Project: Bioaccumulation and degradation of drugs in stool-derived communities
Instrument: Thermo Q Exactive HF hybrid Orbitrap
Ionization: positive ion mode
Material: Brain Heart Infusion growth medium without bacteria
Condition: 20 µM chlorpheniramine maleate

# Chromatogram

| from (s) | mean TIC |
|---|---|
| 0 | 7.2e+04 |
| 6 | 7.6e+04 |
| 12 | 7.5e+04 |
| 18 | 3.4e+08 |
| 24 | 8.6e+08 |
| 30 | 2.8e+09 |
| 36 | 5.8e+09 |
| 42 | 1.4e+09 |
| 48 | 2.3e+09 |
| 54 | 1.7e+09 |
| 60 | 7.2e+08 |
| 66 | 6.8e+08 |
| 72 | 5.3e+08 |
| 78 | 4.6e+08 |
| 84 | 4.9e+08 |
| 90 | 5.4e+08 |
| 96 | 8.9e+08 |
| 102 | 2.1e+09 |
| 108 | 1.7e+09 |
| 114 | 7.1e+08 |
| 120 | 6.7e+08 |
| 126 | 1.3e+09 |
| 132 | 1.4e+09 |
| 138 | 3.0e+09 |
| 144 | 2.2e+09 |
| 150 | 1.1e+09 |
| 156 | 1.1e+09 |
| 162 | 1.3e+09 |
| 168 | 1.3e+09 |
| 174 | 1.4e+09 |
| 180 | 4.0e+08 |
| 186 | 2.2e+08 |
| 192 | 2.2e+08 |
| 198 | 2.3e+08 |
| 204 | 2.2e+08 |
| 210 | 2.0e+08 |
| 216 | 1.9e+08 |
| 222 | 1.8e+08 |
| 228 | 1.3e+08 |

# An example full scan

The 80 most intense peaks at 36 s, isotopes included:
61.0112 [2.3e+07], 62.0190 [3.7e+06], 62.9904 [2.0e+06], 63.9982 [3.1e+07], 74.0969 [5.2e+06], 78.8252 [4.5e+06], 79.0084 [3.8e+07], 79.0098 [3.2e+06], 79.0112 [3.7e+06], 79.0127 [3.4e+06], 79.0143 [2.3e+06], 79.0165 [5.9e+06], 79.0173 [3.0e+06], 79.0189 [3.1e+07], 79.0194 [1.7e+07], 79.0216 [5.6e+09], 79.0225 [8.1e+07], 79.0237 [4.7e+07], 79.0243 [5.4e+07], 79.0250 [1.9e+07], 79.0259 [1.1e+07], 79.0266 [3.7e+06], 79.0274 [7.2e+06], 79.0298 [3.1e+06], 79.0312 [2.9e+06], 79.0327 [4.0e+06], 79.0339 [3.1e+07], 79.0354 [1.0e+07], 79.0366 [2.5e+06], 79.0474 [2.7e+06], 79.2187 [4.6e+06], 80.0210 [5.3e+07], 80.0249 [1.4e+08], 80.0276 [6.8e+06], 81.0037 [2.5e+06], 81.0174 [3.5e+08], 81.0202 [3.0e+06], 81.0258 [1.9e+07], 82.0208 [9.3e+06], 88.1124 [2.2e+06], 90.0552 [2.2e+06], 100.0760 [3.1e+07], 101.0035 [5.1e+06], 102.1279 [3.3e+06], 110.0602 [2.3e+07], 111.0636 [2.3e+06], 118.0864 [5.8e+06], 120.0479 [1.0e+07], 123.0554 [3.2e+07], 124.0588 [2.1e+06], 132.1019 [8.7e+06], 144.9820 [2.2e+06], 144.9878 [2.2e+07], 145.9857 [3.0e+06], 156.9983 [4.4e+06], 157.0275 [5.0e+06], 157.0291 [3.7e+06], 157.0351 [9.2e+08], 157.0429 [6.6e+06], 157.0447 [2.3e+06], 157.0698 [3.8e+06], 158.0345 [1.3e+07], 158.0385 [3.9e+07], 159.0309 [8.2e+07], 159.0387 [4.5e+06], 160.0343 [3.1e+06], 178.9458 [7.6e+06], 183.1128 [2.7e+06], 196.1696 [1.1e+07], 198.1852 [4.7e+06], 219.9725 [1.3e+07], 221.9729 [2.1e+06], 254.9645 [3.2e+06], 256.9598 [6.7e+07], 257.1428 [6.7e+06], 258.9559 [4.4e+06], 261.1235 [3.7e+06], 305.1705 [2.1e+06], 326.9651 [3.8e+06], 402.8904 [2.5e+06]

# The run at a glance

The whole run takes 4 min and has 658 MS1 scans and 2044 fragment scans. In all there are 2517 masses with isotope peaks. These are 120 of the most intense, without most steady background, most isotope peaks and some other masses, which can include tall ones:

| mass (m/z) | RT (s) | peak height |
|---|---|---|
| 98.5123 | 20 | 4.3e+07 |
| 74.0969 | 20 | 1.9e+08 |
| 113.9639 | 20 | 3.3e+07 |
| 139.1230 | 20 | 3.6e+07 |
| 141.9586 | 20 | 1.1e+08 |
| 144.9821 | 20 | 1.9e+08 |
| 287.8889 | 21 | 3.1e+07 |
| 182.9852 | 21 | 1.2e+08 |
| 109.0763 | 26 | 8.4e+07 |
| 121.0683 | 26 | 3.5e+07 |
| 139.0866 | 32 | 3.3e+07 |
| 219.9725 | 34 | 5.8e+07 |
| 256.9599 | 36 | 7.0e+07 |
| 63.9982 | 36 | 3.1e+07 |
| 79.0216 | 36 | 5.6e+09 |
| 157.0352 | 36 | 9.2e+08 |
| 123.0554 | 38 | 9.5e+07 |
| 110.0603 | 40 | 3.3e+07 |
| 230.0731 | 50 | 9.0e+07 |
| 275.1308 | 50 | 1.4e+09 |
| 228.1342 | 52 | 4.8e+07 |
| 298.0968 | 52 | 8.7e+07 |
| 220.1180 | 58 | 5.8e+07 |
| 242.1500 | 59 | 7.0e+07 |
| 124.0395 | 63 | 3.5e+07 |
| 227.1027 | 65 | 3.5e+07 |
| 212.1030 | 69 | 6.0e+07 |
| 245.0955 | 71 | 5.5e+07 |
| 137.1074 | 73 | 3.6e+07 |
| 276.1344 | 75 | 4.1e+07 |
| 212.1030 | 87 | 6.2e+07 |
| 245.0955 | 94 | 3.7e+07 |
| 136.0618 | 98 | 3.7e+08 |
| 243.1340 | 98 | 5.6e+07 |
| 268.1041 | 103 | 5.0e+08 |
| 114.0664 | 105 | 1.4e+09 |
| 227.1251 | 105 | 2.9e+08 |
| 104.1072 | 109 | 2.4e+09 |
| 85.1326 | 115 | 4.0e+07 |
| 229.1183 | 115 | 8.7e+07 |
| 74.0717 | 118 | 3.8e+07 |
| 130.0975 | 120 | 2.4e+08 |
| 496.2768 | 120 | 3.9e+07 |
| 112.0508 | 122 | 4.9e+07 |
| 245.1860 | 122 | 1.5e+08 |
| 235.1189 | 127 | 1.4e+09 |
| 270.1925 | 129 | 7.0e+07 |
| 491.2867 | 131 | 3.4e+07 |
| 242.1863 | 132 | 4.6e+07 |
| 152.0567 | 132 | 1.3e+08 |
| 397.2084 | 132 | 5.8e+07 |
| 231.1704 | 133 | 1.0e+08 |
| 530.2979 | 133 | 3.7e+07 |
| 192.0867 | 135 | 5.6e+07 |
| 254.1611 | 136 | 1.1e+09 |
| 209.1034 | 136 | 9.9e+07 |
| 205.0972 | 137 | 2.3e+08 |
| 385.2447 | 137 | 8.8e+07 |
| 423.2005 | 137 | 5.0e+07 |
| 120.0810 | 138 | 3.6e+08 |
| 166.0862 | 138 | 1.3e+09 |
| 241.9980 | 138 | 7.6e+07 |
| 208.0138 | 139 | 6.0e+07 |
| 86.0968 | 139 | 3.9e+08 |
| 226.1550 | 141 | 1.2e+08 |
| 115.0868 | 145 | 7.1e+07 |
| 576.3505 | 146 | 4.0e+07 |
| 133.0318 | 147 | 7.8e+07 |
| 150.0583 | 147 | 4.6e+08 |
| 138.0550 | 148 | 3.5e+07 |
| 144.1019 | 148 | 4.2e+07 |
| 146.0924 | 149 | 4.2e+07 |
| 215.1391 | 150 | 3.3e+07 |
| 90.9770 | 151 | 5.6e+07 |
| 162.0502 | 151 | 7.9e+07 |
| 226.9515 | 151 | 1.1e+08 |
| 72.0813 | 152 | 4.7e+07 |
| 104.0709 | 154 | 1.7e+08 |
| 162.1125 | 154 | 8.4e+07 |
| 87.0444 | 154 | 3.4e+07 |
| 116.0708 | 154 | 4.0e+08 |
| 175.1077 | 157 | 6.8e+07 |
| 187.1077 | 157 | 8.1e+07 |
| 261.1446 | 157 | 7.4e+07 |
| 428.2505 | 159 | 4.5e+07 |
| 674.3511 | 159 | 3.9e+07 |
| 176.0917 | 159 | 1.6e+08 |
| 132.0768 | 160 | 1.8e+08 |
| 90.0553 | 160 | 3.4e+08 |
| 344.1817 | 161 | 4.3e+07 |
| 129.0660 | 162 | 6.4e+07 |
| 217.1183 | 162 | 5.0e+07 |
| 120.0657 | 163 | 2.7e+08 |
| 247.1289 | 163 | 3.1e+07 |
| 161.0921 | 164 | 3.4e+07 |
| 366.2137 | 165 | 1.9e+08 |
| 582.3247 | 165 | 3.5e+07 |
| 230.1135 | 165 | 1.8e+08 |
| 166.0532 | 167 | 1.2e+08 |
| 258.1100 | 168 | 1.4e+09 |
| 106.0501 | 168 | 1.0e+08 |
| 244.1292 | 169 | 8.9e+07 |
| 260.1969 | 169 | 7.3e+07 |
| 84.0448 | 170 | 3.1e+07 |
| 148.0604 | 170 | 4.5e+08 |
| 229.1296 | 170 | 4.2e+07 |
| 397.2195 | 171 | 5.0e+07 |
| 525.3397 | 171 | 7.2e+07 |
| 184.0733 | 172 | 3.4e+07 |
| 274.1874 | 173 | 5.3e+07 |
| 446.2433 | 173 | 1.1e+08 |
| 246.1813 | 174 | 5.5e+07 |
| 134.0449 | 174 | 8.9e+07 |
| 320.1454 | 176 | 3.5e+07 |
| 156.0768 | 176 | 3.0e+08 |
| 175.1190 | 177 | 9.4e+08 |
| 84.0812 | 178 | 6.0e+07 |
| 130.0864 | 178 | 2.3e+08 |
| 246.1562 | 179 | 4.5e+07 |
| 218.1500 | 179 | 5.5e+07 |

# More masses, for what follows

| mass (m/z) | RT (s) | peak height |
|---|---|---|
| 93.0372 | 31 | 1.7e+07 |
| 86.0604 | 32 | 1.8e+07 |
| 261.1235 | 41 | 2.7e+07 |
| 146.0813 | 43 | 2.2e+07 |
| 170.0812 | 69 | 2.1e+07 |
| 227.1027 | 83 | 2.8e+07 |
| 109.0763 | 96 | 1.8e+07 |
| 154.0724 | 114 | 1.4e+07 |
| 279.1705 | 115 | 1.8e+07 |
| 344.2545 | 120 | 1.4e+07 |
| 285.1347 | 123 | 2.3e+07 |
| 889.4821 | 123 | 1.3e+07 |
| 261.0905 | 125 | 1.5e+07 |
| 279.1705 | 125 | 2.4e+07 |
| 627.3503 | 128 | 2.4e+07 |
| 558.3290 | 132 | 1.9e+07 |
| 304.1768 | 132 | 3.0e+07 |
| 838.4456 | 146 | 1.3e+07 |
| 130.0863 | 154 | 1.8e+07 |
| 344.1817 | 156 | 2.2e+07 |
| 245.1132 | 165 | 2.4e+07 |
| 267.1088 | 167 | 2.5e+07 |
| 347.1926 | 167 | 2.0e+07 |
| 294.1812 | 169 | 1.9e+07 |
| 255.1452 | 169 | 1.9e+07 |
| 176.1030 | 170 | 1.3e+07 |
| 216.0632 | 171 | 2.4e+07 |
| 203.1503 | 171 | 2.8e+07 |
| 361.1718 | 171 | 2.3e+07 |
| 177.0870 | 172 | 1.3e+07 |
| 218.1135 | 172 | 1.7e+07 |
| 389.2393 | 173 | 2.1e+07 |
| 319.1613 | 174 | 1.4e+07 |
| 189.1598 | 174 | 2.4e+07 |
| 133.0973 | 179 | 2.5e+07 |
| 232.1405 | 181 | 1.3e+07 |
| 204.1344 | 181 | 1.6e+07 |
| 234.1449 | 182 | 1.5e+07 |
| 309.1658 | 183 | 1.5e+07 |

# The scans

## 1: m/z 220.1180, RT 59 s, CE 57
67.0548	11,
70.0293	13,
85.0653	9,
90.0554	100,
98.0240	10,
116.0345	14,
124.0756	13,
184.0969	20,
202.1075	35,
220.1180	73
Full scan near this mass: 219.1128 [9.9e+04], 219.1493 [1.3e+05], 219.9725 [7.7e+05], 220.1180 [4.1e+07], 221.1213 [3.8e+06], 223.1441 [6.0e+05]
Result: C9H17NO5, seen as [M+H]+. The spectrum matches pantothenic acid, CC(C)(CO)C(O)C(=O)NCCC(=O)O (MSI level 2). Isomers are not excluded. Compound class: Organic oxygen compounds / Organooxygen compounds.
Peak assignments: m/z 67.0548 C5H7+ | m/z 70.0293 C3H4NO+ | m/z 85.0653 C5H9O+ | m/z 90.0554 C3H8NO2+ | m/z 98.0240 C4H4NO2+ | m/z 116.0345 C4H6NO3+ from *C(=O)NCCC(=O)O | m/z 124.0756 C7H10NO+ | m/z 184.0969 C9H14NO3+ (2 H2O lost) | m/z 202.1075 C9H16NO4+ (H2O lost) | m/z 220.1180 C9H18NO5+ (precursor)

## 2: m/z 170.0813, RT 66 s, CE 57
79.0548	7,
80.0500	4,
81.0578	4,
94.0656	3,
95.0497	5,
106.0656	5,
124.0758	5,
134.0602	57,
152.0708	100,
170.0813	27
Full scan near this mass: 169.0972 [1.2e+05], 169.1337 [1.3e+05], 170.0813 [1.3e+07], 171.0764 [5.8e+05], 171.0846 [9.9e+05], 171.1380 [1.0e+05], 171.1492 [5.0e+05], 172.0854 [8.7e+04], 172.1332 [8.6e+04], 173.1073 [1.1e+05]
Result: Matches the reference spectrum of pyridoxine. Formula C8H11NO3, ion [M+H]+, structure Cc1ncc(CO)c(CO)c1O. Belongs to Organoheterocyclic compounds / Pyridines and derivatives.
Peak assignments: m/z 79.0548 C6H7+ (C2H5NO3 lost) | m/z 80.0500 C5H6N+ (C3H6O3 lost) | m/z 94.0656 C6H8N+ (C2H4O3 lost) | m/z 95.0497 C6H7O+ (C2H5NO2 lost) | m/z 106.0656 C7H8N+ (CH2O2 + H2O lost) | m/z 124.0758 C7H10NO+ (CH2O2 lost) | m/z 134.0602 C8H8NO+ (2 H2O lost) | m/z 152.0708 C8H10NO2+ (H2O lost) | m/z 170.0813 C8H12NO3+ (precursor)

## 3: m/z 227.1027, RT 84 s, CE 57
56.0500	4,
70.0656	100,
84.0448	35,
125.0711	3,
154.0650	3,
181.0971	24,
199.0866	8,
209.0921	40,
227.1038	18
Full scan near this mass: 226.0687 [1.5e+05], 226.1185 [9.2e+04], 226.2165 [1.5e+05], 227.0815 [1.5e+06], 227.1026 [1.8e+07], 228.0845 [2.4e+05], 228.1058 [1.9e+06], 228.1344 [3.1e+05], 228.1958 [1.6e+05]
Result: Tentatively Cyclo(Pro-Glu), O=C(O)CCC1NC(=O)C2CCCN2C1=O or a related isomer (C10H14N2O4, [M+H]+). Estimated probability 0.59. Class: Carboxylic acids and derivatives.
Peak assignments: m/z 70.0656 C4H8N+ | m/z 84.0448 C4H6NO+ | m/z 181.0971 C9H13N2O2+ (CH2O2 lost) | m/z 209.0921 C10H13N2O3+ (H2O lost) | m/z 227.1038 C10H15N2O4+ (precursor)

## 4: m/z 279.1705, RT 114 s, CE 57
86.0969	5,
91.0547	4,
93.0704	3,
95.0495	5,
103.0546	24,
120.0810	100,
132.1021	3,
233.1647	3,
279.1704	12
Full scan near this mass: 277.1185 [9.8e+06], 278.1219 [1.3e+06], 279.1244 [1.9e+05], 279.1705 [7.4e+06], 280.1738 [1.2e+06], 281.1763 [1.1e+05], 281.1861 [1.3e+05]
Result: Tentatively 2-[[(2S)-2-amino-3-phenylpropanoyl]amino]hexanoic acid, CCCCC(NC(=O)C(N)Cc1ccccc1)C(=O)O or a related isomer (C15H22N2O3, [M+H]+). Estimated probability 0.52. Class: Carboxylic acids and derivatives.
Peak assignments: m/z 86.0969 C5H12N+ | m/z 91.0547 C7H7+ | m/z 95.0495 C6H7O+ | m/z 103.0546 C8H7+ | m/z 120.0810 C8H10N+ | m/z 279.1704 C15H23N2O3+ (precursor)

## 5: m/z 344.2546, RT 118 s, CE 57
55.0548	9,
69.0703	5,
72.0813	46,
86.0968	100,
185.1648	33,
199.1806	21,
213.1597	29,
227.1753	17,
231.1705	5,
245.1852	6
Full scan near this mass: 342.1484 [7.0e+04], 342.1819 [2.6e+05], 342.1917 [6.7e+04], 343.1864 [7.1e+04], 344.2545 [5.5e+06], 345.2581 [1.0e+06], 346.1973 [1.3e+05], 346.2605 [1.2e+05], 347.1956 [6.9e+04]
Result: Tentatively Val-Leu-Ile, CCC(C)C(NC(=O)C(CC(C)C)NC(=O)C(N)C(C)C)C(=O)O or a related isomer (C17H33N3O4, [M+H]+). Estimated probability 0.51. Class: Polypeptides.
Peak assignments: m/z 55.0548 C4H7+ | m/z 69.0703 C5H9+ | m/z 72.0813 C4H10N+ | m/z 86.0968 C5H12N+ | m/z 185.1648 C10H21N2O+ | m/z 199.1806 C11H23N2O+ | m/z 213.1597 C11H21N2O2+ | m/z 227.1753 C12H23N2O2+ | m/z 231.1705 C11H23N2O3+

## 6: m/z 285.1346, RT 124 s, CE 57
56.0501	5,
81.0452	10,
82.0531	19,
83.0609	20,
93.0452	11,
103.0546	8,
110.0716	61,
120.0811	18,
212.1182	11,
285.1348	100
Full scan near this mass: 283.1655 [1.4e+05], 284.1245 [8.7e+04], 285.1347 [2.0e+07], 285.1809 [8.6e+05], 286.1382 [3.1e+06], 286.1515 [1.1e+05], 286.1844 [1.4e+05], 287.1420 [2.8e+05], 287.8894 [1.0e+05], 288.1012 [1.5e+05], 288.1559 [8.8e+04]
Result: Tentatively CYCLO(-HIS-PHE), O=C1NC(Cc2cnc[nH]2)C(=O)NC1Cc1ccccc1 or a related isomer (C15H16N4O2, [M+H]+). Estimated probability 0.69. Class: Carboxylic acids and derivatives.
Peak assignments: m/z 56.0501 C3H6N+ | m/z 81.0452 C4H5N2+ | m/z 83.0609 C4H7N2+ | m/z 93.0452 C5H5N2+ | m/z 103.0546 C8H7+ | m/z 110.0716 C5H8N3+ | m/z 120.0811 C8H10N+ | m/z 212.1182 C13H14N3+ (C2H3NO2 lost) | m/z 285.1348 C15H17N4O2+ (precursor)

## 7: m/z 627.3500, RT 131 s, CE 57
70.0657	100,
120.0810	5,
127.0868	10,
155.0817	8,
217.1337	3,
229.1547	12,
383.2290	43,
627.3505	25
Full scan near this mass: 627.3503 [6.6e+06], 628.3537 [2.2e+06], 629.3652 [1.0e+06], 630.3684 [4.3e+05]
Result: [M+H]+ of C32H46N6O7; probably Isoleucine, L-prolyl-phenylalanyl-prolylglycyl-prolyl-, CCC(C)C(NC(=O)C1CCCN1C(=O)CNC(=O)C1CCCN1C(=O)C(Cc1ccccc1)NC(=O)C1CCCN1)C(=O)O or a near isomer. Estimated probability 0.73. Class: Polypeptides.
Peak assignments: m/z 70.0657 C4H8N+ | m/z 120.0810 C8H10N+ | m/z 127.0868 C6H11N2O+ | m/z 155.0817 C7H11N2O2+ | m/z 229.1547 C11H21N2O3+ | m/z 383.2290 C18H31N4O5+ | m/z 627.3505 C32H47N6O7+ (precursor)

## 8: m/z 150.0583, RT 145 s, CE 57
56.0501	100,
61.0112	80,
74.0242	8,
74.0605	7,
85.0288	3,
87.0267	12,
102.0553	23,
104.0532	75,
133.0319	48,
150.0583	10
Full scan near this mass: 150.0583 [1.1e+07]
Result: Putatively Methionine (C5H11NO2S, [M+H]+): CSCCC(N)C(=O)O. (Organic acids and derivatives > Carboxylic acids and derivatives).
Peak assignments: m/z 56.0501 C3H6N+ (C2H6O2S lost) | m/z 61.0112 C2H5S+ (C3H7NO2 lost) | m/z 74.0242 C2H4NO2+ (C3H8S lost) | m/z 74.0605 C3H8NO+ (C2H4OS lost) | m/z 85.0288 C4H5O2+ | m/z 87.0267 C4H7S+ (CH5NO2 lost) | m/z 102.0553 C4H8NO2+ (CH4S lost) | m/z 104.0532 C4H10NS+ (CH2O2 lost) | m/z 133.0319 C5H9O2S+ (NH3 lost) | m/z 150.0583 C5H12NO2S+ (precursor)

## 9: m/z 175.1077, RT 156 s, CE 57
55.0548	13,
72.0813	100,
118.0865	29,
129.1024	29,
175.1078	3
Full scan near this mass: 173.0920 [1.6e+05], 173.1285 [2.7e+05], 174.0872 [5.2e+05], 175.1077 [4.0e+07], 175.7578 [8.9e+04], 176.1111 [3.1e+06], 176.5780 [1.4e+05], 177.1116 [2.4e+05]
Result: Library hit: Gly-Val; C7H14N2O3; [M+H]+; CC(C)C(N=C(O)CN)C(=O)O. Isomers are not excluded. Compound class: Carboxylic acids and derivatives.
Peak assignments: m/z 55.0548 C4H7+ | m/z 72.0813 C4H10N+ valine immonium | m/z 118.0865 C5H12NO2+ (C2H3NO lost) | m/z 129.1024 C6H13N2O+ (CH2O2 lost) | m/z 175.1078 C7H15N2O3+ (precursor)

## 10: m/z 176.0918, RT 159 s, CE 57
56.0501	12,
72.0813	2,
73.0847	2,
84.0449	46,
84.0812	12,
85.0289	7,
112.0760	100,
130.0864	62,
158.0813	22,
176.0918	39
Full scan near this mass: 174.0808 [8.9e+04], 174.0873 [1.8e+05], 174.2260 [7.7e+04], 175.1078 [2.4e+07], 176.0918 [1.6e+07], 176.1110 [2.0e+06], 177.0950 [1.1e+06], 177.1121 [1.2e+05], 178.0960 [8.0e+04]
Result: C7H13NO4, [M+H]+, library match (level 2). SMILES CCNC(CCC(=O)O)C(=O)O.
Peak assignments: m/z 84.0449 C4H6NO+ (C3H8O3 lost) | m/z 84.0812 C5H10N+ (C2H4O4 lost) | m/z 85.0289 C4H5O2+ (C3H9NO2 lost) | m/z 112.0760 C6H10NO+ (CH2O2 + H2O lost) | m/z 130.0864 C6H12NO2+ (CH2O2 lost) | m/z 158.0813 C7H12NO3+ (H2O lost) | m/z 176.0918 C7H14NO4+ (precursor)

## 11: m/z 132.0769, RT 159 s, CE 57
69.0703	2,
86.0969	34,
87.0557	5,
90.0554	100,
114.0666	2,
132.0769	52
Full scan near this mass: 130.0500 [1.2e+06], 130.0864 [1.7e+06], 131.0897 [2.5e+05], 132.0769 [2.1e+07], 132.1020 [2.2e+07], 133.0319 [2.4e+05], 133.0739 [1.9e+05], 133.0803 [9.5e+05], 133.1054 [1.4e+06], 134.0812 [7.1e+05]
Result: [M+H]+ of C4H9N3O2, probably Creatine, CN(CC(=O)O)C(=N)N. Estimated probability 0.89. Class: Carboxylic acids and derivatives. The spectrum may be mixed.
Peak assignments: m/z 87.0557 C3H7N2O+ (CH3NO lost) | m/z 90.0554 C3H8NO2+ (CH2N2 lost) | m/z 132.0769 C4H10N3O2+ (precursor)
Possible structures for C4H9N3O2 [M+H]+ (probability): Creatine, CN(CC(=O)O)C(=N)N: 0.89 | other: 0.11

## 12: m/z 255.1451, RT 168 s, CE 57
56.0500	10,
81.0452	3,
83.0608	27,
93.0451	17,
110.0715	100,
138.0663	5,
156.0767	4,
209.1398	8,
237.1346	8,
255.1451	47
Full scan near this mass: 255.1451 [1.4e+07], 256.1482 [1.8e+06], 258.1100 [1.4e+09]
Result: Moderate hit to histidyl-dl-valine, CC(C)C(NC(=O)C(N)Cc1c[nH]cn1)C(=O)O; C11H18N4O3 as [M+H]+. The formula is firmer than the structure. Compound class: Organic acids and derivatives / Carboxylic acids and derivatives.
Peak assignments: m/z 83.0608 C4H7N2+ | m/z 93.0451 C5H5N2+ | m/z 110.0715 C5H8N3+ | m/z 138.0663 C6H8N3O+ | m/z 156.0767 C6H10N3O2+ (C5H9NO lost) | m/z 209.1398 C10H17N4O+ (CH2O2 lost) | m/z 237.1346 C11H17N4O2+ (H2O lost) | m/z 255.1451 C11H19N4O3+ (precursor)

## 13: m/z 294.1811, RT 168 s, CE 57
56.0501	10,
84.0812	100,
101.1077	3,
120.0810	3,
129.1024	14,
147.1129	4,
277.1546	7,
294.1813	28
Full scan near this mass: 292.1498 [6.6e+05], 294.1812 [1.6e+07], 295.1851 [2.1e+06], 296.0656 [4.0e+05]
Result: Tentatively Lysylphenylalanine, NCCCCC(N)C(=O)NC(Cc1ccccc1)C(=O)O or a related isomer (C15H23N3O3, [M+H]+). Estimated probability 0.59. Class: Carboxylic acids and derivatives.
Peak assignments: m/z 56.0501 C3H6N+ | m/z 84.0812 C5H10N+ | m/z 129.1024 C6H13N2O+ | m/z 277.1546 C15H21N2O3+ (NH3 lost) | m/z 294.1813 C15H24N3O3+ (precursor)

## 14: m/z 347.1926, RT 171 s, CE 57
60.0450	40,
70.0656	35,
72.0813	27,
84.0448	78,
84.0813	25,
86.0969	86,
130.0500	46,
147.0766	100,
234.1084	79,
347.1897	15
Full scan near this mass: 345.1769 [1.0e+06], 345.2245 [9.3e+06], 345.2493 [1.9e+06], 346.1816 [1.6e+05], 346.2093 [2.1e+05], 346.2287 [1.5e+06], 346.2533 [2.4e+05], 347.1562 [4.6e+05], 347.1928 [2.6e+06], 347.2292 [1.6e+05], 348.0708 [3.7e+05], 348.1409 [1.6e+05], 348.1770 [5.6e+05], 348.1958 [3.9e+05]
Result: Tentatively Ile-Ser-Gln, CCC(C)C(N)C(=O)NC(CO)C(=O)NC(CCC(N)=O)C(=O)O or a related isomer (C14H26N4O6, [M+H]+). Estimated probability 0.51. Class: Polypeptides.
Peak assignments: m/z 60.0450 C2H6NO+ | m/z 70.0656 C4H8N+ | m/z 72.0813 C4H10N+ | m/z 84.0448 C4H6NO+ | m/z 84.0813 C5H10N+ | m/z 86.0969 C5H12N+ | m/z 130.0500 C5H8NO3+ | m/z 147.0766 C5H11N2O3+ | m/z 234.1084 C8H16N3O5+ | m/z 347.1897 C14H27N4O6+ (precursor)
Possible structures for C14H26N4O6 [M+H]+ (probability): Ile-Ser-Gln, CCC(C)C(N)C(=O)NC(CO)C(=O)NC(CCC(N)=O)C(=O)O: 0.26 | other: 0.74

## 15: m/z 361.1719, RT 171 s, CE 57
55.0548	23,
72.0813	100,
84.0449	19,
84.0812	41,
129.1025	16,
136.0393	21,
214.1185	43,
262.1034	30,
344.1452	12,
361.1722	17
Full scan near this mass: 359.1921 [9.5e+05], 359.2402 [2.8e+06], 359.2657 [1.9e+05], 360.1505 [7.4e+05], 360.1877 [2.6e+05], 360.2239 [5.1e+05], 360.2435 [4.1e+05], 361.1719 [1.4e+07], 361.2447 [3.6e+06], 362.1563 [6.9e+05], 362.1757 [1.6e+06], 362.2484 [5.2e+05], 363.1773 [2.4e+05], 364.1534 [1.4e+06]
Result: Tentatively Val-Asn-Glu, CC(C)C(N)C(=O)NC(CC(N)=O)C(=O)NC(CCC(=O)O)C(=O)O or a related isomer (C14H24N4O7, [M+H]+). Estimated probability 0.59.
Peak assignments: m/z 55.0548 C4H7+ | m/z 72.0813 C4H10N+ | m/z 84.0449 C4H6NO+ | m/z 84.0812 C5H10N+ | m/z 129.1025 C6H13N2O+ | m/z 136.0393 C7H6NO2+ | m/z 214.1185 C9H16N3O3+ | m/z 262.1034 C9H16N3O6+ (C5H9NO lost) | m/z 344.1452 C14H22N3O7+ (NH3 lost) | m/z 361.1722 C14H25N4O7+ (precursor)

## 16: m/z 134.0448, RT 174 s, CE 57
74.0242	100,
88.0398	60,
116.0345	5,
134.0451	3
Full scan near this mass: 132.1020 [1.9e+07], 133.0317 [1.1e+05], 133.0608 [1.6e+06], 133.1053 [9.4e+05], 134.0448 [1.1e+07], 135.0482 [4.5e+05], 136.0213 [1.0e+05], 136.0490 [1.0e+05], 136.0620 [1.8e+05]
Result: Best structure, with high confidence: Aspartic acid, NC(CC(=O)O)C(=O)O (C4H7NO4, [M+H]+). Estimated probability 0.97. Class: Carboxylic acids and derivatives.
Peak assignments: m/z 74.0242 C2H4NO2+ (C2H4O2 lost) | m/z 88.0398 C3H6NO2+ (CH2O2 lost) | m/z 116.0345 C4H6NO3+ (H2O lost) | m/z 134.0451 C4H8NO4+ (precursor)
Possible structures for C4H7NO4 [M+H]+ (probability): Aspartic acid, NC(CC(=O)O)C(=O)O: 0.97 | other: 0.03

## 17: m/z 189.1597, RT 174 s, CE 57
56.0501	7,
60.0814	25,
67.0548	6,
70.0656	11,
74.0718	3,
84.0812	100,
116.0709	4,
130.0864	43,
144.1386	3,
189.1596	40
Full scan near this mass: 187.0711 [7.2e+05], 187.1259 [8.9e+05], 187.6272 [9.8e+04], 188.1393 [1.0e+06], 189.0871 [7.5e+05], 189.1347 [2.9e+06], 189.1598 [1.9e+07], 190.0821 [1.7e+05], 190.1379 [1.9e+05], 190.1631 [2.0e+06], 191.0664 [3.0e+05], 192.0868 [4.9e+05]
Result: C9H20N2O2, seen as [M+H]+. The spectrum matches Nepsilon,nepsilon,nepsilon-trimethyllysine, C[N+](C)(C)CCCCC(N)C(=O)[O-] (MSI level 2). Isomers are not excluded. Class: Organic acids and derivatives > Carboxylic acids and derivatives.
Peak assignments: m/z 56.0501 C3H6N+ | m/z 60.0814 C3H10N+ protonated trimethylamine | m/z 67.0548 C5H7+ | m/z 84.0812 C5H10N+ | m/z 130.0864 C6H12NO2+ (C3H9N lost) | m/z 144.1386 C8H18NO+ (CH3NO lost) | m/z 189.1596 C9H21N2O2+ (precursor)

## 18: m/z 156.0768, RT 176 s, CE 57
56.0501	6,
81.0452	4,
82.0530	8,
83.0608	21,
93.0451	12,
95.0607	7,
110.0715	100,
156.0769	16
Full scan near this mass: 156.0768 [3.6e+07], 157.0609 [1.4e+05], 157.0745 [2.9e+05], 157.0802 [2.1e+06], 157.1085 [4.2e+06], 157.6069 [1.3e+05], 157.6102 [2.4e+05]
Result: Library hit: histidine; C6H9N3O2; [M+H]+; NC(Cc1cnc[nH]1)C(=O)O. Stereochemistry is not determined. (Organic acids and derivatives / Carboxylic acids and derivatives).
Peak assignments: m/z 56.0501 C3H6N+ | m/z 81.0452 C4H5N2+ from *Cc1cnc[nH]1 | m/z 83.0608 C4H7N2+ from *Cc1cnc[nH]1 | m/z 93.0451 C5H5N2+ (CH5NO2 lost) | m/z 95.0607 C5H7N2+ (CH3NO2 lost) | m/z 110.0715 C5H8N3+ histidine immonium | m/z 156.0769 C6H10N3O2+ (precursor)

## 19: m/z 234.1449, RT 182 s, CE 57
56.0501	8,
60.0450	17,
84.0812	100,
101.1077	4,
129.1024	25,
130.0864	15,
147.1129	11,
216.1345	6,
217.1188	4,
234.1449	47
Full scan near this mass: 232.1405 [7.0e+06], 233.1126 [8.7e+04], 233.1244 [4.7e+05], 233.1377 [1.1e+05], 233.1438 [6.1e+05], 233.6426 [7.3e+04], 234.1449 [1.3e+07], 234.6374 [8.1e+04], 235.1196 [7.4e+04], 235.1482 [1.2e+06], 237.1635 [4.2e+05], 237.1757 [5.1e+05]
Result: [M+H]+ of C9H19N3O4; probably Seryl-lysine, NCCCCC(NC(=O)C(N)CO)C(=O)O or a near isomer. Estimated probability 0.78. Class: Carboxylic acids and derivatives.
Peak assignments: m/z 56.0501 C3H6N+ | m/z 60.0450 C2H6NO+ | m/z 84.0812 C5H10N+ | m/z 129.1024 C6H13N2O+ | m/z 130.0864 C6H12NO2+ | m/z 147.1129 C6H15N2O2+ (C3H5NO2 lost) | m/z 216.1345 C9H18N3O3+ (H2O lost) | m/z 217.1188 C9H17N2O4+ (NH3 lost) | m/z 234.1449 C9H20N3O4+ (precursor)

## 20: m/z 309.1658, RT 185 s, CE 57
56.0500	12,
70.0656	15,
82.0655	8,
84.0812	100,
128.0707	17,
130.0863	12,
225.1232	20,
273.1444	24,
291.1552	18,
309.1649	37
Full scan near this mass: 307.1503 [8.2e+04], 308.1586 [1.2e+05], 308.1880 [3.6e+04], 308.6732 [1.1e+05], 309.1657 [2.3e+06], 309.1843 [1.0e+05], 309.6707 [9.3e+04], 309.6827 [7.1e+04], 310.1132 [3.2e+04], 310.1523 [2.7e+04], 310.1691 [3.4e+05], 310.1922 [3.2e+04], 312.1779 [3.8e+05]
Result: C12H24N2O7, [M+H]+: fructosyl-lysine or an isomer (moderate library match). C(CCCNCC(=O)C(O)C(O)C(O)CO)C(N)C(=O)O. Class: Carboxylic acids and derivatives.
Peak assignments: m/z 56.0500 C3H6N+ | m/z 70.0656 C4H8N+ | m/z 82.0655 C5H8N+ | m/z 84.0812 C5H10N+ | m/z 128.0707 C6H10NO2+ | m/z 130.0863 C6H12NO2+ | m/z 225.1232 C11H17N2O3+ | m/z 273.1444 C12H21N2O5+ (2 H2O lost) | m/z 291.1552 C12H23N2O6+ (H2O lost) | m/z 309.1649 C12H25N2O7+ (precursor)

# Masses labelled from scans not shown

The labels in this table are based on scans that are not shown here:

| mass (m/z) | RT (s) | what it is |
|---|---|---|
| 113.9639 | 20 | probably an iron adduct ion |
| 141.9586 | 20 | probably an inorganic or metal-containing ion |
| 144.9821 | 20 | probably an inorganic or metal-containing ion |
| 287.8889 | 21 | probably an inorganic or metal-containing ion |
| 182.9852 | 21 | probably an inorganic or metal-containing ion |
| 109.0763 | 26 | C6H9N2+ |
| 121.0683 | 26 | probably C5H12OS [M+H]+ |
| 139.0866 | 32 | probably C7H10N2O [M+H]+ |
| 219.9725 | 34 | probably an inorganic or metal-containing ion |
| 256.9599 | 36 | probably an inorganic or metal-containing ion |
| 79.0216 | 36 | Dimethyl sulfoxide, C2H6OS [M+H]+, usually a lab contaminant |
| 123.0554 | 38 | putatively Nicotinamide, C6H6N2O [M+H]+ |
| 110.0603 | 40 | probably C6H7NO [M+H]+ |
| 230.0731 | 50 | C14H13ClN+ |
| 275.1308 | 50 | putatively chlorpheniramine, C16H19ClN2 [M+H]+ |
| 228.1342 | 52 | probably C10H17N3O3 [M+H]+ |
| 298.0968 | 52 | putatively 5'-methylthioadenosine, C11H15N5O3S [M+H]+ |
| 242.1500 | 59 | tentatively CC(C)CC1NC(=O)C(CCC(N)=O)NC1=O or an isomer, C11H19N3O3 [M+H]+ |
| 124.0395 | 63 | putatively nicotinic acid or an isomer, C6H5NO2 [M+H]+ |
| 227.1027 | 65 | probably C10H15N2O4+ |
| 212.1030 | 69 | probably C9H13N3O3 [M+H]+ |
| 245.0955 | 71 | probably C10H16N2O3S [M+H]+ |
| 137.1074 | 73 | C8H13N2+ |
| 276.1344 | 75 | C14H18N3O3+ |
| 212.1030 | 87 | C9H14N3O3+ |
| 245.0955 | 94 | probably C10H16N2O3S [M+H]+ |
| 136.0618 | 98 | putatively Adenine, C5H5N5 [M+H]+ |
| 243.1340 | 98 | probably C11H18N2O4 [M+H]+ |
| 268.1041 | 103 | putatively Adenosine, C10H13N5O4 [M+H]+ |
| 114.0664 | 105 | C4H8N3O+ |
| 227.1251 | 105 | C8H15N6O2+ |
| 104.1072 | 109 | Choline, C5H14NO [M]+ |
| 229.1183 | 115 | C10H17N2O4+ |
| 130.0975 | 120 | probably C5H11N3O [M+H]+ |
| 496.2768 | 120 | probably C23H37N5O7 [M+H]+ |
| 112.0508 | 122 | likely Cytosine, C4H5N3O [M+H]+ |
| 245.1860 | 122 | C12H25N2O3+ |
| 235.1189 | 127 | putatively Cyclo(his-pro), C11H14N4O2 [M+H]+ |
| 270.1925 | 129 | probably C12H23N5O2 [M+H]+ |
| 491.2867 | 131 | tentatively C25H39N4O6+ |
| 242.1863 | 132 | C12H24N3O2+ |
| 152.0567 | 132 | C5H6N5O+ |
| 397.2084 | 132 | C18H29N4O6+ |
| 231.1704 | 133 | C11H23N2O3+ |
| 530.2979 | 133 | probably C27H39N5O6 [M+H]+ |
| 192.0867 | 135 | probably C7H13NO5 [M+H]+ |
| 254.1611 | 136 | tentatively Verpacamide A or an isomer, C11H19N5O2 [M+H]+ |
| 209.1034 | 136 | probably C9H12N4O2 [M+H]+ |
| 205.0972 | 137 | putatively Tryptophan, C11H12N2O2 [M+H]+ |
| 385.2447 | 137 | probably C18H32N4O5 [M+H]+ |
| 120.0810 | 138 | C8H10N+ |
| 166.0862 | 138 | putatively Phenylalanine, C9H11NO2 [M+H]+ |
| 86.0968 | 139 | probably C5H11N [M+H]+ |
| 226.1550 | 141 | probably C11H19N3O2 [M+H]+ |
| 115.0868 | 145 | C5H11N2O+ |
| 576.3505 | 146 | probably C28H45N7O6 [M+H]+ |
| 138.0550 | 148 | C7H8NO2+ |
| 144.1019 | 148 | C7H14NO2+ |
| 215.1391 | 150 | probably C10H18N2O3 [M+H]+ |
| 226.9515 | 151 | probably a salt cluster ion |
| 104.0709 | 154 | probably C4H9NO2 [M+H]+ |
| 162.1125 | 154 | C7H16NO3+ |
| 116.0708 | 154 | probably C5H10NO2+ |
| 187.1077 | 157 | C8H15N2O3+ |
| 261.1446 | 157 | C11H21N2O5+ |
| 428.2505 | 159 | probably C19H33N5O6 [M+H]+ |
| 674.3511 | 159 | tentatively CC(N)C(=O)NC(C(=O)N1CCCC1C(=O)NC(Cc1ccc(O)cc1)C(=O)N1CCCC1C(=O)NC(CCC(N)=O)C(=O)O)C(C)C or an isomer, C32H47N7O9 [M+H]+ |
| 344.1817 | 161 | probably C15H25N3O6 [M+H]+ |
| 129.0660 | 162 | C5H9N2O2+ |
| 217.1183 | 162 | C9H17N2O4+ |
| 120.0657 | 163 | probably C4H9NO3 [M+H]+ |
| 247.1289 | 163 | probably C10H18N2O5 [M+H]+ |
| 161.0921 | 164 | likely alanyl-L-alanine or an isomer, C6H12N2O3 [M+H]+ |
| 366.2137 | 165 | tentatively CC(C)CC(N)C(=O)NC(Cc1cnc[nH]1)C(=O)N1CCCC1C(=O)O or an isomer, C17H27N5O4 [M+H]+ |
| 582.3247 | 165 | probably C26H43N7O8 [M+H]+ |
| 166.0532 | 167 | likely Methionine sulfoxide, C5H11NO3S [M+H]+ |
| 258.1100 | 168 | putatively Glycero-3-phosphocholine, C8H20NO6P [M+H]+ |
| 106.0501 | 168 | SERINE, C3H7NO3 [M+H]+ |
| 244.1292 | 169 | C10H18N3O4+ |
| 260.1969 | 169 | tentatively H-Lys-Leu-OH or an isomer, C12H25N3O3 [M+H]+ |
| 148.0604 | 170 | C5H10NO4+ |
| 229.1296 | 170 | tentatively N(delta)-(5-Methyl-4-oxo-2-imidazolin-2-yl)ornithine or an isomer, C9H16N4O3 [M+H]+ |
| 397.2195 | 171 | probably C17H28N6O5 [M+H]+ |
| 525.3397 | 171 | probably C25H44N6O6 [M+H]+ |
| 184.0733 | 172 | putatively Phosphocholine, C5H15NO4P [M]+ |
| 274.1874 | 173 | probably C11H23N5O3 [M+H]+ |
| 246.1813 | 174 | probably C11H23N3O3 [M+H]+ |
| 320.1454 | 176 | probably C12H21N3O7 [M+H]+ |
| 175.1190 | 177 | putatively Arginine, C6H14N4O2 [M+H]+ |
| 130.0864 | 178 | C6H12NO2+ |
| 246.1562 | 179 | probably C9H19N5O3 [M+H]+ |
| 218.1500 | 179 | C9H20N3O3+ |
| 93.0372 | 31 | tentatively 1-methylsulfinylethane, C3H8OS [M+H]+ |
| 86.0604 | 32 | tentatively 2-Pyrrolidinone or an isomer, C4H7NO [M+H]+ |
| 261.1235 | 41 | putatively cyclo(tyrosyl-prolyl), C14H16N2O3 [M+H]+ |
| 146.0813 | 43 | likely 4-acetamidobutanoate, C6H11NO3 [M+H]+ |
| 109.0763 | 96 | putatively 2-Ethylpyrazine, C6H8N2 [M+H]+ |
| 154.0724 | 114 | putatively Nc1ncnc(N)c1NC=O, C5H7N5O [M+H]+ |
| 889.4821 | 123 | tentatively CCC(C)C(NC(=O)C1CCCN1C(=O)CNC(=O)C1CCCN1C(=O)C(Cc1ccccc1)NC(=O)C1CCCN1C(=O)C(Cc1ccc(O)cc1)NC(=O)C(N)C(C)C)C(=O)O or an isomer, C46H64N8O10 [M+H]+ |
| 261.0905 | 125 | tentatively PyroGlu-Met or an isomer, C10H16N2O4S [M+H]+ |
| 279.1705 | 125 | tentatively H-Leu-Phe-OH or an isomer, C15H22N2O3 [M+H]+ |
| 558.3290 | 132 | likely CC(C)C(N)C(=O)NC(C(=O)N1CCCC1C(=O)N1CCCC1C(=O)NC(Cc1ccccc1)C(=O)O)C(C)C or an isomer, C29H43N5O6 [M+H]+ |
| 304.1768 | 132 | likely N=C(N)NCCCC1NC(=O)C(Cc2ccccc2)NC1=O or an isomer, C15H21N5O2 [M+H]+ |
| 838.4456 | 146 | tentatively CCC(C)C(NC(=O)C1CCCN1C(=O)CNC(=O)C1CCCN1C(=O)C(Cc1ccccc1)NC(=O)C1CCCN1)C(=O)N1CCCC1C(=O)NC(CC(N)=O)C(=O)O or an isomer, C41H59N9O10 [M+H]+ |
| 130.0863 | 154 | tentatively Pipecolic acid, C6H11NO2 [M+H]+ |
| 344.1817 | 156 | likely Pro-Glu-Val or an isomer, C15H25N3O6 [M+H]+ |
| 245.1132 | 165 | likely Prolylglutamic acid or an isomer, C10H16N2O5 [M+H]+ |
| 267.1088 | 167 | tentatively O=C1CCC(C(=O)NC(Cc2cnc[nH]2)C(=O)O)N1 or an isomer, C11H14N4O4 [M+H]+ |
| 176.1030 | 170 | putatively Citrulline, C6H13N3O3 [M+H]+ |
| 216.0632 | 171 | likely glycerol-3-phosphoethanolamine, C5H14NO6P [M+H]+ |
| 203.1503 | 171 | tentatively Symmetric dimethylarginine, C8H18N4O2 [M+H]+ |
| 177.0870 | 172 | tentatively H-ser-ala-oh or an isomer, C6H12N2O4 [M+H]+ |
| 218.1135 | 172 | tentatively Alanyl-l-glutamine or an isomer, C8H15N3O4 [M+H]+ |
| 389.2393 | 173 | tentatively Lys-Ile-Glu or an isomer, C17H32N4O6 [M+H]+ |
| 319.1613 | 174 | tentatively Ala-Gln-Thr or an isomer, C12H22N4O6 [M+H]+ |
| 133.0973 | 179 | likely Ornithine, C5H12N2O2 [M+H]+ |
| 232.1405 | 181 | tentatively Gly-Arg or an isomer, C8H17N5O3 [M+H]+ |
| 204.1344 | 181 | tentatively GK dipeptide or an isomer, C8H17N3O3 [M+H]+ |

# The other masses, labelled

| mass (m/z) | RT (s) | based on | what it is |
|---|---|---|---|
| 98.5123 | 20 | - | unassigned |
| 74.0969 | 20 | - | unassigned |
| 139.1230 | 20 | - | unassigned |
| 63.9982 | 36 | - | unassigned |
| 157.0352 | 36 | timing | probably [2M+H]+ of the molecule that gives 79.0216 (Dimethyl sulfoxide), usually a lab contaminant |
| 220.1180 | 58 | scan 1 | putatively pantothenic acid, C9H17NO5 [M+H]+ |
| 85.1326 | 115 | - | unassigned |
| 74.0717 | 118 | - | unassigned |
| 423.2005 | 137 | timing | probably [M+K]+ of the molecule that gives 385.2447 (C18H32N4O5) |
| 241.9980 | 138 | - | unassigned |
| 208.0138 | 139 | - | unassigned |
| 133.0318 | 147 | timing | probably [M+H-NH3]+ of the molecule that gives 150.0583 (putatively Methionine) |
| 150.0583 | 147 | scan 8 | putatively Methionine, C5H11NO2S [M+H]+ |
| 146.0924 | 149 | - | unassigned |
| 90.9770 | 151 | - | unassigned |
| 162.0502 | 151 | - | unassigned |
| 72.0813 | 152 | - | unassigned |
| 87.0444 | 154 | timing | probably [M+H-NH3]+ of the molecule that gives 104.0709 (C4H9NO2) |
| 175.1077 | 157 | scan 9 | putatively Gly-Val, C7H14N2O3 [M+H]+ |
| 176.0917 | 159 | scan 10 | putatively CCNC(CCC(=O)O)C(=O)O, C7H13NO4 [M+H]+ |
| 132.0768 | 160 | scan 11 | likely Creatine, C4H9N3O2 [M+H]+ (the spectrum may be mixed) |
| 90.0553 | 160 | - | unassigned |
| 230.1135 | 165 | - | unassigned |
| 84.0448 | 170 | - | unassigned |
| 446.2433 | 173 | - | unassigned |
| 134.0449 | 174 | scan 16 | Aspartic acid, C4H7NO4 [M+H]+ |
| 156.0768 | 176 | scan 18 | putatively histidine, C6H9N3O2 [M+H]+ |
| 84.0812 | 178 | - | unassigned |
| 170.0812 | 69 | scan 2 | putatively pyridoxine, C8H11NO3 [M+H]+ |
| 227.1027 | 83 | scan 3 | tentatively Cyclo(Pro-Glu) or an isomer, C10H14N2O4 [M+H]+ |
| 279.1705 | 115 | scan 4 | tentatively 2-[[(2S)-2-amino-3-phenylpropanoyl]amino]hexanoic acid or an isomer, C15H22N2O3 [M+H]+ |
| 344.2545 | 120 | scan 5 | tentatively Val-Leu-Ile or an isomer, C17H33N3O4 [M+H]+ |
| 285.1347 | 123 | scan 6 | tentatively CYCLO(-HIS-PHE) or an isomer, C15H16N4O2 [M+H]+ |
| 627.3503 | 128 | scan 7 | likely Isoleucine, L-prolyl-phenylalanyl-prolylglycyl-prolyl- or an isomer, C32H46N6O7 [M+H]+ |
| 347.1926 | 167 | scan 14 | tentatively Ile-Ser-Gln or an isomer, C14H26N4O6 [M+H]+ |
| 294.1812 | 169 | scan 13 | tentatively Lysylphenylalanine or an isomer, C15H23N3O3 [M+H]+ |
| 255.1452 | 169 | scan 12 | tentatively histidyl-dl-valine or an isomer, C11H18N4O3 [M+H]+ |
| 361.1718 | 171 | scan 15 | tentatively Val-Asn-Glu or an isomer, C14H24N4O7 [M+H]+ |
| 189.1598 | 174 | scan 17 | putatively Nepsilon,nepsilon,nepsilon-trimethyllysine, C9H20N2O2 [M+H]+ |
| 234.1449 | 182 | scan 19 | likely Seryl-lysine or an isomer, C9H19N3O4 [M+H]+ |
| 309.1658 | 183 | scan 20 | tentatively fructosyl-lysine or an isomer, C12H24N2O7 [M+H]+ |

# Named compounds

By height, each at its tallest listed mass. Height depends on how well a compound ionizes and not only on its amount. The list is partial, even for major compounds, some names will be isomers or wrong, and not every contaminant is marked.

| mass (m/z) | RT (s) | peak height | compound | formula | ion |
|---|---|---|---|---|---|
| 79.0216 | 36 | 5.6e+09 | Dimethyl sulfoxide, usually a lab contaminant | C2H6OS | [M+H]+ |
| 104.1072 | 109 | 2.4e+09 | Choline | C5H14NO | [M]+ |
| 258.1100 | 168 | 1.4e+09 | putatively Glycero-3-phosphocholine | C8H20NO6P | [M+H]+ |
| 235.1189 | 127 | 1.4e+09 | putatively Cyclo(his-pro) | C11H14N4O2 | [M+H]+ |
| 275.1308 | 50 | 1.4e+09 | putatively chlorpheniramine | C16H19ClN2 | [M+H]+ |
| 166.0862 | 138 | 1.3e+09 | putatively Phenylalanine | C9H11NO2 | [M+H]+ |
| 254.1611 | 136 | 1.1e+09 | tentatively Verpacamide A or an isomer | C11H19N5O2 | [M+H]+ |
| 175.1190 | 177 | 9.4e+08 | putatively Arginine | C6H14N4O2 | [M+H]+ |
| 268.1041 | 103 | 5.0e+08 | putatively Adenosine | C10H13N5O4 | [M+H]+ |
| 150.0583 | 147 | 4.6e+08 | putatively Methionine | C5H11NO2S | [M+H]+ |
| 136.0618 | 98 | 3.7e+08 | putatively Adenine | C5H5N5 | [M+H]+ |
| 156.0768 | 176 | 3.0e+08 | putatively histidine | C6H9N3O2 | [M+H]+ |
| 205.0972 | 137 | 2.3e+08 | putatively Tryptophan | C11H12N2O2 | [M+H]+ |
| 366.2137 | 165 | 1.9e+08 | tentatively CC(C)CC(N)C(=O)NC(Cc1cnc[nH]1)C(=O)N1CCCC1C(=O)O or an isomer | C17H27N5O4 | [M+H]+ |
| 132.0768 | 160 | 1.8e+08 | likely Creatine (the spectrum may be mixed) | C4H9N3O2 | [M+H]+ |
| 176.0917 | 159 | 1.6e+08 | putatively CCNC(CCC(=O)O)C(=O)O | C7H13NO4 | [M+H]+ |
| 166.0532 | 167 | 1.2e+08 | likely Methionine sulfoxide | C5H11NO3S | [M+H]+ |
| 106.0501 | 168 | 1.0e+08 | SERINE | C3H7NO3 | [M+H]+ |
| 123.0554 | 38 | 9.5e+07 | putatively Nicotinamide | C6H6N2O | [M+H]+ |
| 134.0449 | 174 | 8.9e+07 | Aspartic acid | C4H7NO4 | [M+H]+ |
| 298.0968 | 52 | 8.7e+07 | putatively 5'-methylthioadenosine | C11H15N5O3S | [M+H]+ |
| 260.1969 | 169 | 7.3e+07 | tentatively H-Lys-Leu-OH or an isomer | C12H25N3O3 | [M+H]+ |
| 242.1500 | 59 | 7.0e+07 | tentatively CC(C)CC1NC(=O)C(CCC(N)=O)NC1=O or an isomer | C11H19N3O3 | [M+H]+ |
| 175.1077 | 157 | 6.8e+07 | putatively Gly-Val | C7H14N2O3 | [M+H]+ |
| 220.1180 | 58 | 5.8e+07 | putatively pantothenic acid | C9H17NO5 | [M+H]+ |
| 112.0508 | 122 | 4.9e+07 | likely Cytosine | C4H5N3O | [M+H]+ |
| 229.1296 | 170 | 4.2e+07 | tentatively N(delta)-(5-Methyl-4-oxo-2-imidazolin-2-yl)ornithine or an isomer | C9H16N4O3 | [M+H]+ |
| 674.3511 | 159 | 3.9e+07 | tentatively CC(N)C(=O)NC(C(=O)N1CCCC1C(=O)NC(Cc1ccc(O)cc1)C(=O)N1CCCC1C(=O)NC(CCC(N)=O)C(=O)O)C(C)C or an isomer | C32H47N7O9 | [M+H]+ |
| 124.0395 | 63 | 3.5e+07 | putatively nicotinic acid or an isomer | C6H5NO2 | [M+H]+ |
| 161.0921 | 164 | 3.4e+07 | likely alanyl-L-alanine or an isomer | C6H12N2O3 | [M+H]+ |
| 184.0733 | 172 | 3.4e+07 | putatively Phosphocholine | C5H15NO4P | [M]+ |
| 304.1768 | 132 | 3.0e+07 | likely N=C(N)NCCCC1NC(=O)C(Cc2ccccc2)NC1=O or an isomer | C15H21N5O2 | [M+H]+ |
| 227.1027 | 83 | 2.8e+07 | tentatively Cyclo(Pro-Glu) or an isomer | C10H14N2O4 | [M+H]+ |
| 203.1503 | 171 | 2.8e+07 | tentatively Symmetric dimethylarginine | C8H18N4O2 | [M+H]+ |
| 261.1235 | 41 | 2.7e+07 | putatively cyclo(tyrosyl-prolyl) | C14H16N2O3 | [M+H]+ |
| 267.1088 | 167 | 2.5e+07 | tentatively O=C1CCC(C(=O)NC(Cc2cnc[nH]2)C(=O)O)N1 or an isomer | C11H14N4O4 | [M+H]+ |
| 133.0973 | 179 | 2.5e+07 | likely Ornithine | C5H12N2O2 | [M+H]+ |
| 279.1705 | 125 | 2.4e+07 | tentatively H-Leu-Phe-OH or an isomer | C15H22N2O3 | [M+H]+ |
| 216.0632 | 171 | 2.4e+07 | likely glycerol-3-phosphoethanolamine | C5H14NO6P | [M+H]+ |
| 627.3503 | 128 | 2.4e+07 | likely Isoleucine, L-prolyl-phenylalanyl-prolylglycyl-prolyl- or an isomer | C32H46N6O7 | [M+H]+ |
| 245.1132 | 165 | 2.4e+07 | likely Prolylglutamic acid or an isomer | C10H16N2O5 | [M+H]+ |
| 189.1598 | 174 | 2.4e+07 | putatively Nepsilon,nepsilon,nepsilon-trimethyllysine | C9H20N2O2 | [M+H]+ |
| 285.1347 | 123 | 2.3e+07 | tentatively CYCLO(-HIS-PHE) or an isomer | C15H16N4O2 | [M+H]+ |
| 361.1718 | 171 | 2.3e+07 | tentatively Val-Asn-Glu or an isomer | C14H24N4O7 | [M+H]+ |
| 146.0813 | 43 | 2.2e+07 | likely 4-acetamidobutanoate | C6H11NO3 | [M+H]+ |
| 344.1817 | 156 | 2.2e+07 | likely Pro-Glu-Val or an isomer | C15H25N3O6 | [M+H]+ |
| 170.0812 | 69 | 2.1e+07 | putatively pyridoxine | C8H11NO3 | [M+H]+ |
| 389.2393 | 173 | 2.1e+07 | tentatively Lys-Ile-Glu or an isomer | C17H32N4O6 | [M+H]+ |
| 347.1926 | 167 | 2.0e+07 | tentatively Ile-Ser-Gln or an isomer | C14H26N4O6 | [M+H]+ |
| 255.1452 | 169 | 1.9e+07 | tentatively histidyl-dl-valine or an isomer | C11H18N4O3 | [M+H]+ |
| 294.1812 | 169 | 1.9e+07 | tentatively Lysylphenylalanine or an isomer | C15H23N3O3 | [M+H]+ |
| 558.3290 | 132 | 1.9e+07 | likely CC(C)C(N)C(=O)NC(C(=O)N1CCCC1C(=O)N1CCCC1C(=O)NC(Cc1ccccc1)C(=O)O)C(C)C or an isomer | C29H43N5O6 | [M+H]+ |
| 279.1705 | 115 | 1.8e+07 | tentatively 2-[[(2S)-2-amino-3-phenylpropanoyl]amino]hexanoic acid or an isomer | C15H22N2O3 | [M+H]+ |
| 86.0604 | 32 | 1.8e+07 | tentatively 2-Pyrrolidinone or an isomer | C4H7NO | [M+H]+ |
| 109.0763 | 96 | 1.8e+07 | putatively 2-Ethylpyrazine | C6H8N2 | [M+H]+ |
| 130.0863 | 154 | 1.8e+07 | tentatively Pipecolic acid | C6H11NO2 | [M+H]+ |
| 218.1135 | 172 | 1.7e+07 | tentatively Alanyl-l-glutamine or an isomer | C8H15N3O4 | [M+H]+ |
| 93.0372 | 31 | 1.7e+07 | tentatively 1-methylsulfinylethane | C3H8OS | [M+H]+ |
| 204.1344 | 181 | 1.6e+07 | tentatively GK dipeptide or an isomer | C8H17N3O3 | [M+H]+ |
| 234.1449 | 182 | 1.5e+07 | likely Seryl-lysine or an isomer | C9H19N3O4 | [M+H]+ |
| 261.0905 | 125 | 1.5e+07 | tentatively PyroGlu-Met or an isomer | C10H16N2O4S | [M+H]+ |
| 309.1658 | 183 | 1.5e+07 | tentatively fructosyl-lysine or an isomer | C12H24N2O7 | [M+H]+ |
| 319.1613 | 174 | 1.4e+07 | tentatively Ala-Gln-Thr or an isomer | C12H22N4O6 | [M+H]+ |
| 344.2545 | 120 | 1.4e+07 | tentatively Val-Leu-Ile or an isomer | C17H33N3O4 | [M+H]+ |
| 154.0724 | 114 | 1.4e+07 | putatively Nc1ncnc(N)c1NC=O | C5H7N5O | [M+H]+ |
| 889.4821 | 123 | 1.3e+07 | tentatively CCC(C)C(NC(=O)C1CCCN1C(=O)CNC(=O)C1CCCN1C(=O)C(Cc1ccccc1)NC(=O)C1CCCN1C(=O)C(Cc1ccc(O)cc1)NC(=O)C(N)C(C)C)C(=O)O or an isomer | C46H64N8O10 | [M+H]+ |
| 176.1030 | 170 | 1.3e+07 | putatively Citrulline | C6H13N3O3 | [M+H]+ |
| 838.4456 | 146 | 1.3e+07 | tentatively CCC(C)C(NC(=O)C1CCCN1C(=O)CNC(=O)C1CCCN1C(=O)C(Cc1ccccc1)NC(=O)C1CCCN1)C(=O)N1CCCC1C(=O)NC(CC(N)=O)C(=O)O or an isomer | C41H59N9O10 | [M+H]+ |
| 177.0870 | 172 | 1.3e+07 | tentatively H-ser-ala-oh or an isomer | C6H12N2O4 | [M+H]+ |
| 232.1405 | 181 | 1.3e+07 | tentatively Gly-Arg or an isomer | C8H17N5O3 | [M+H]+ |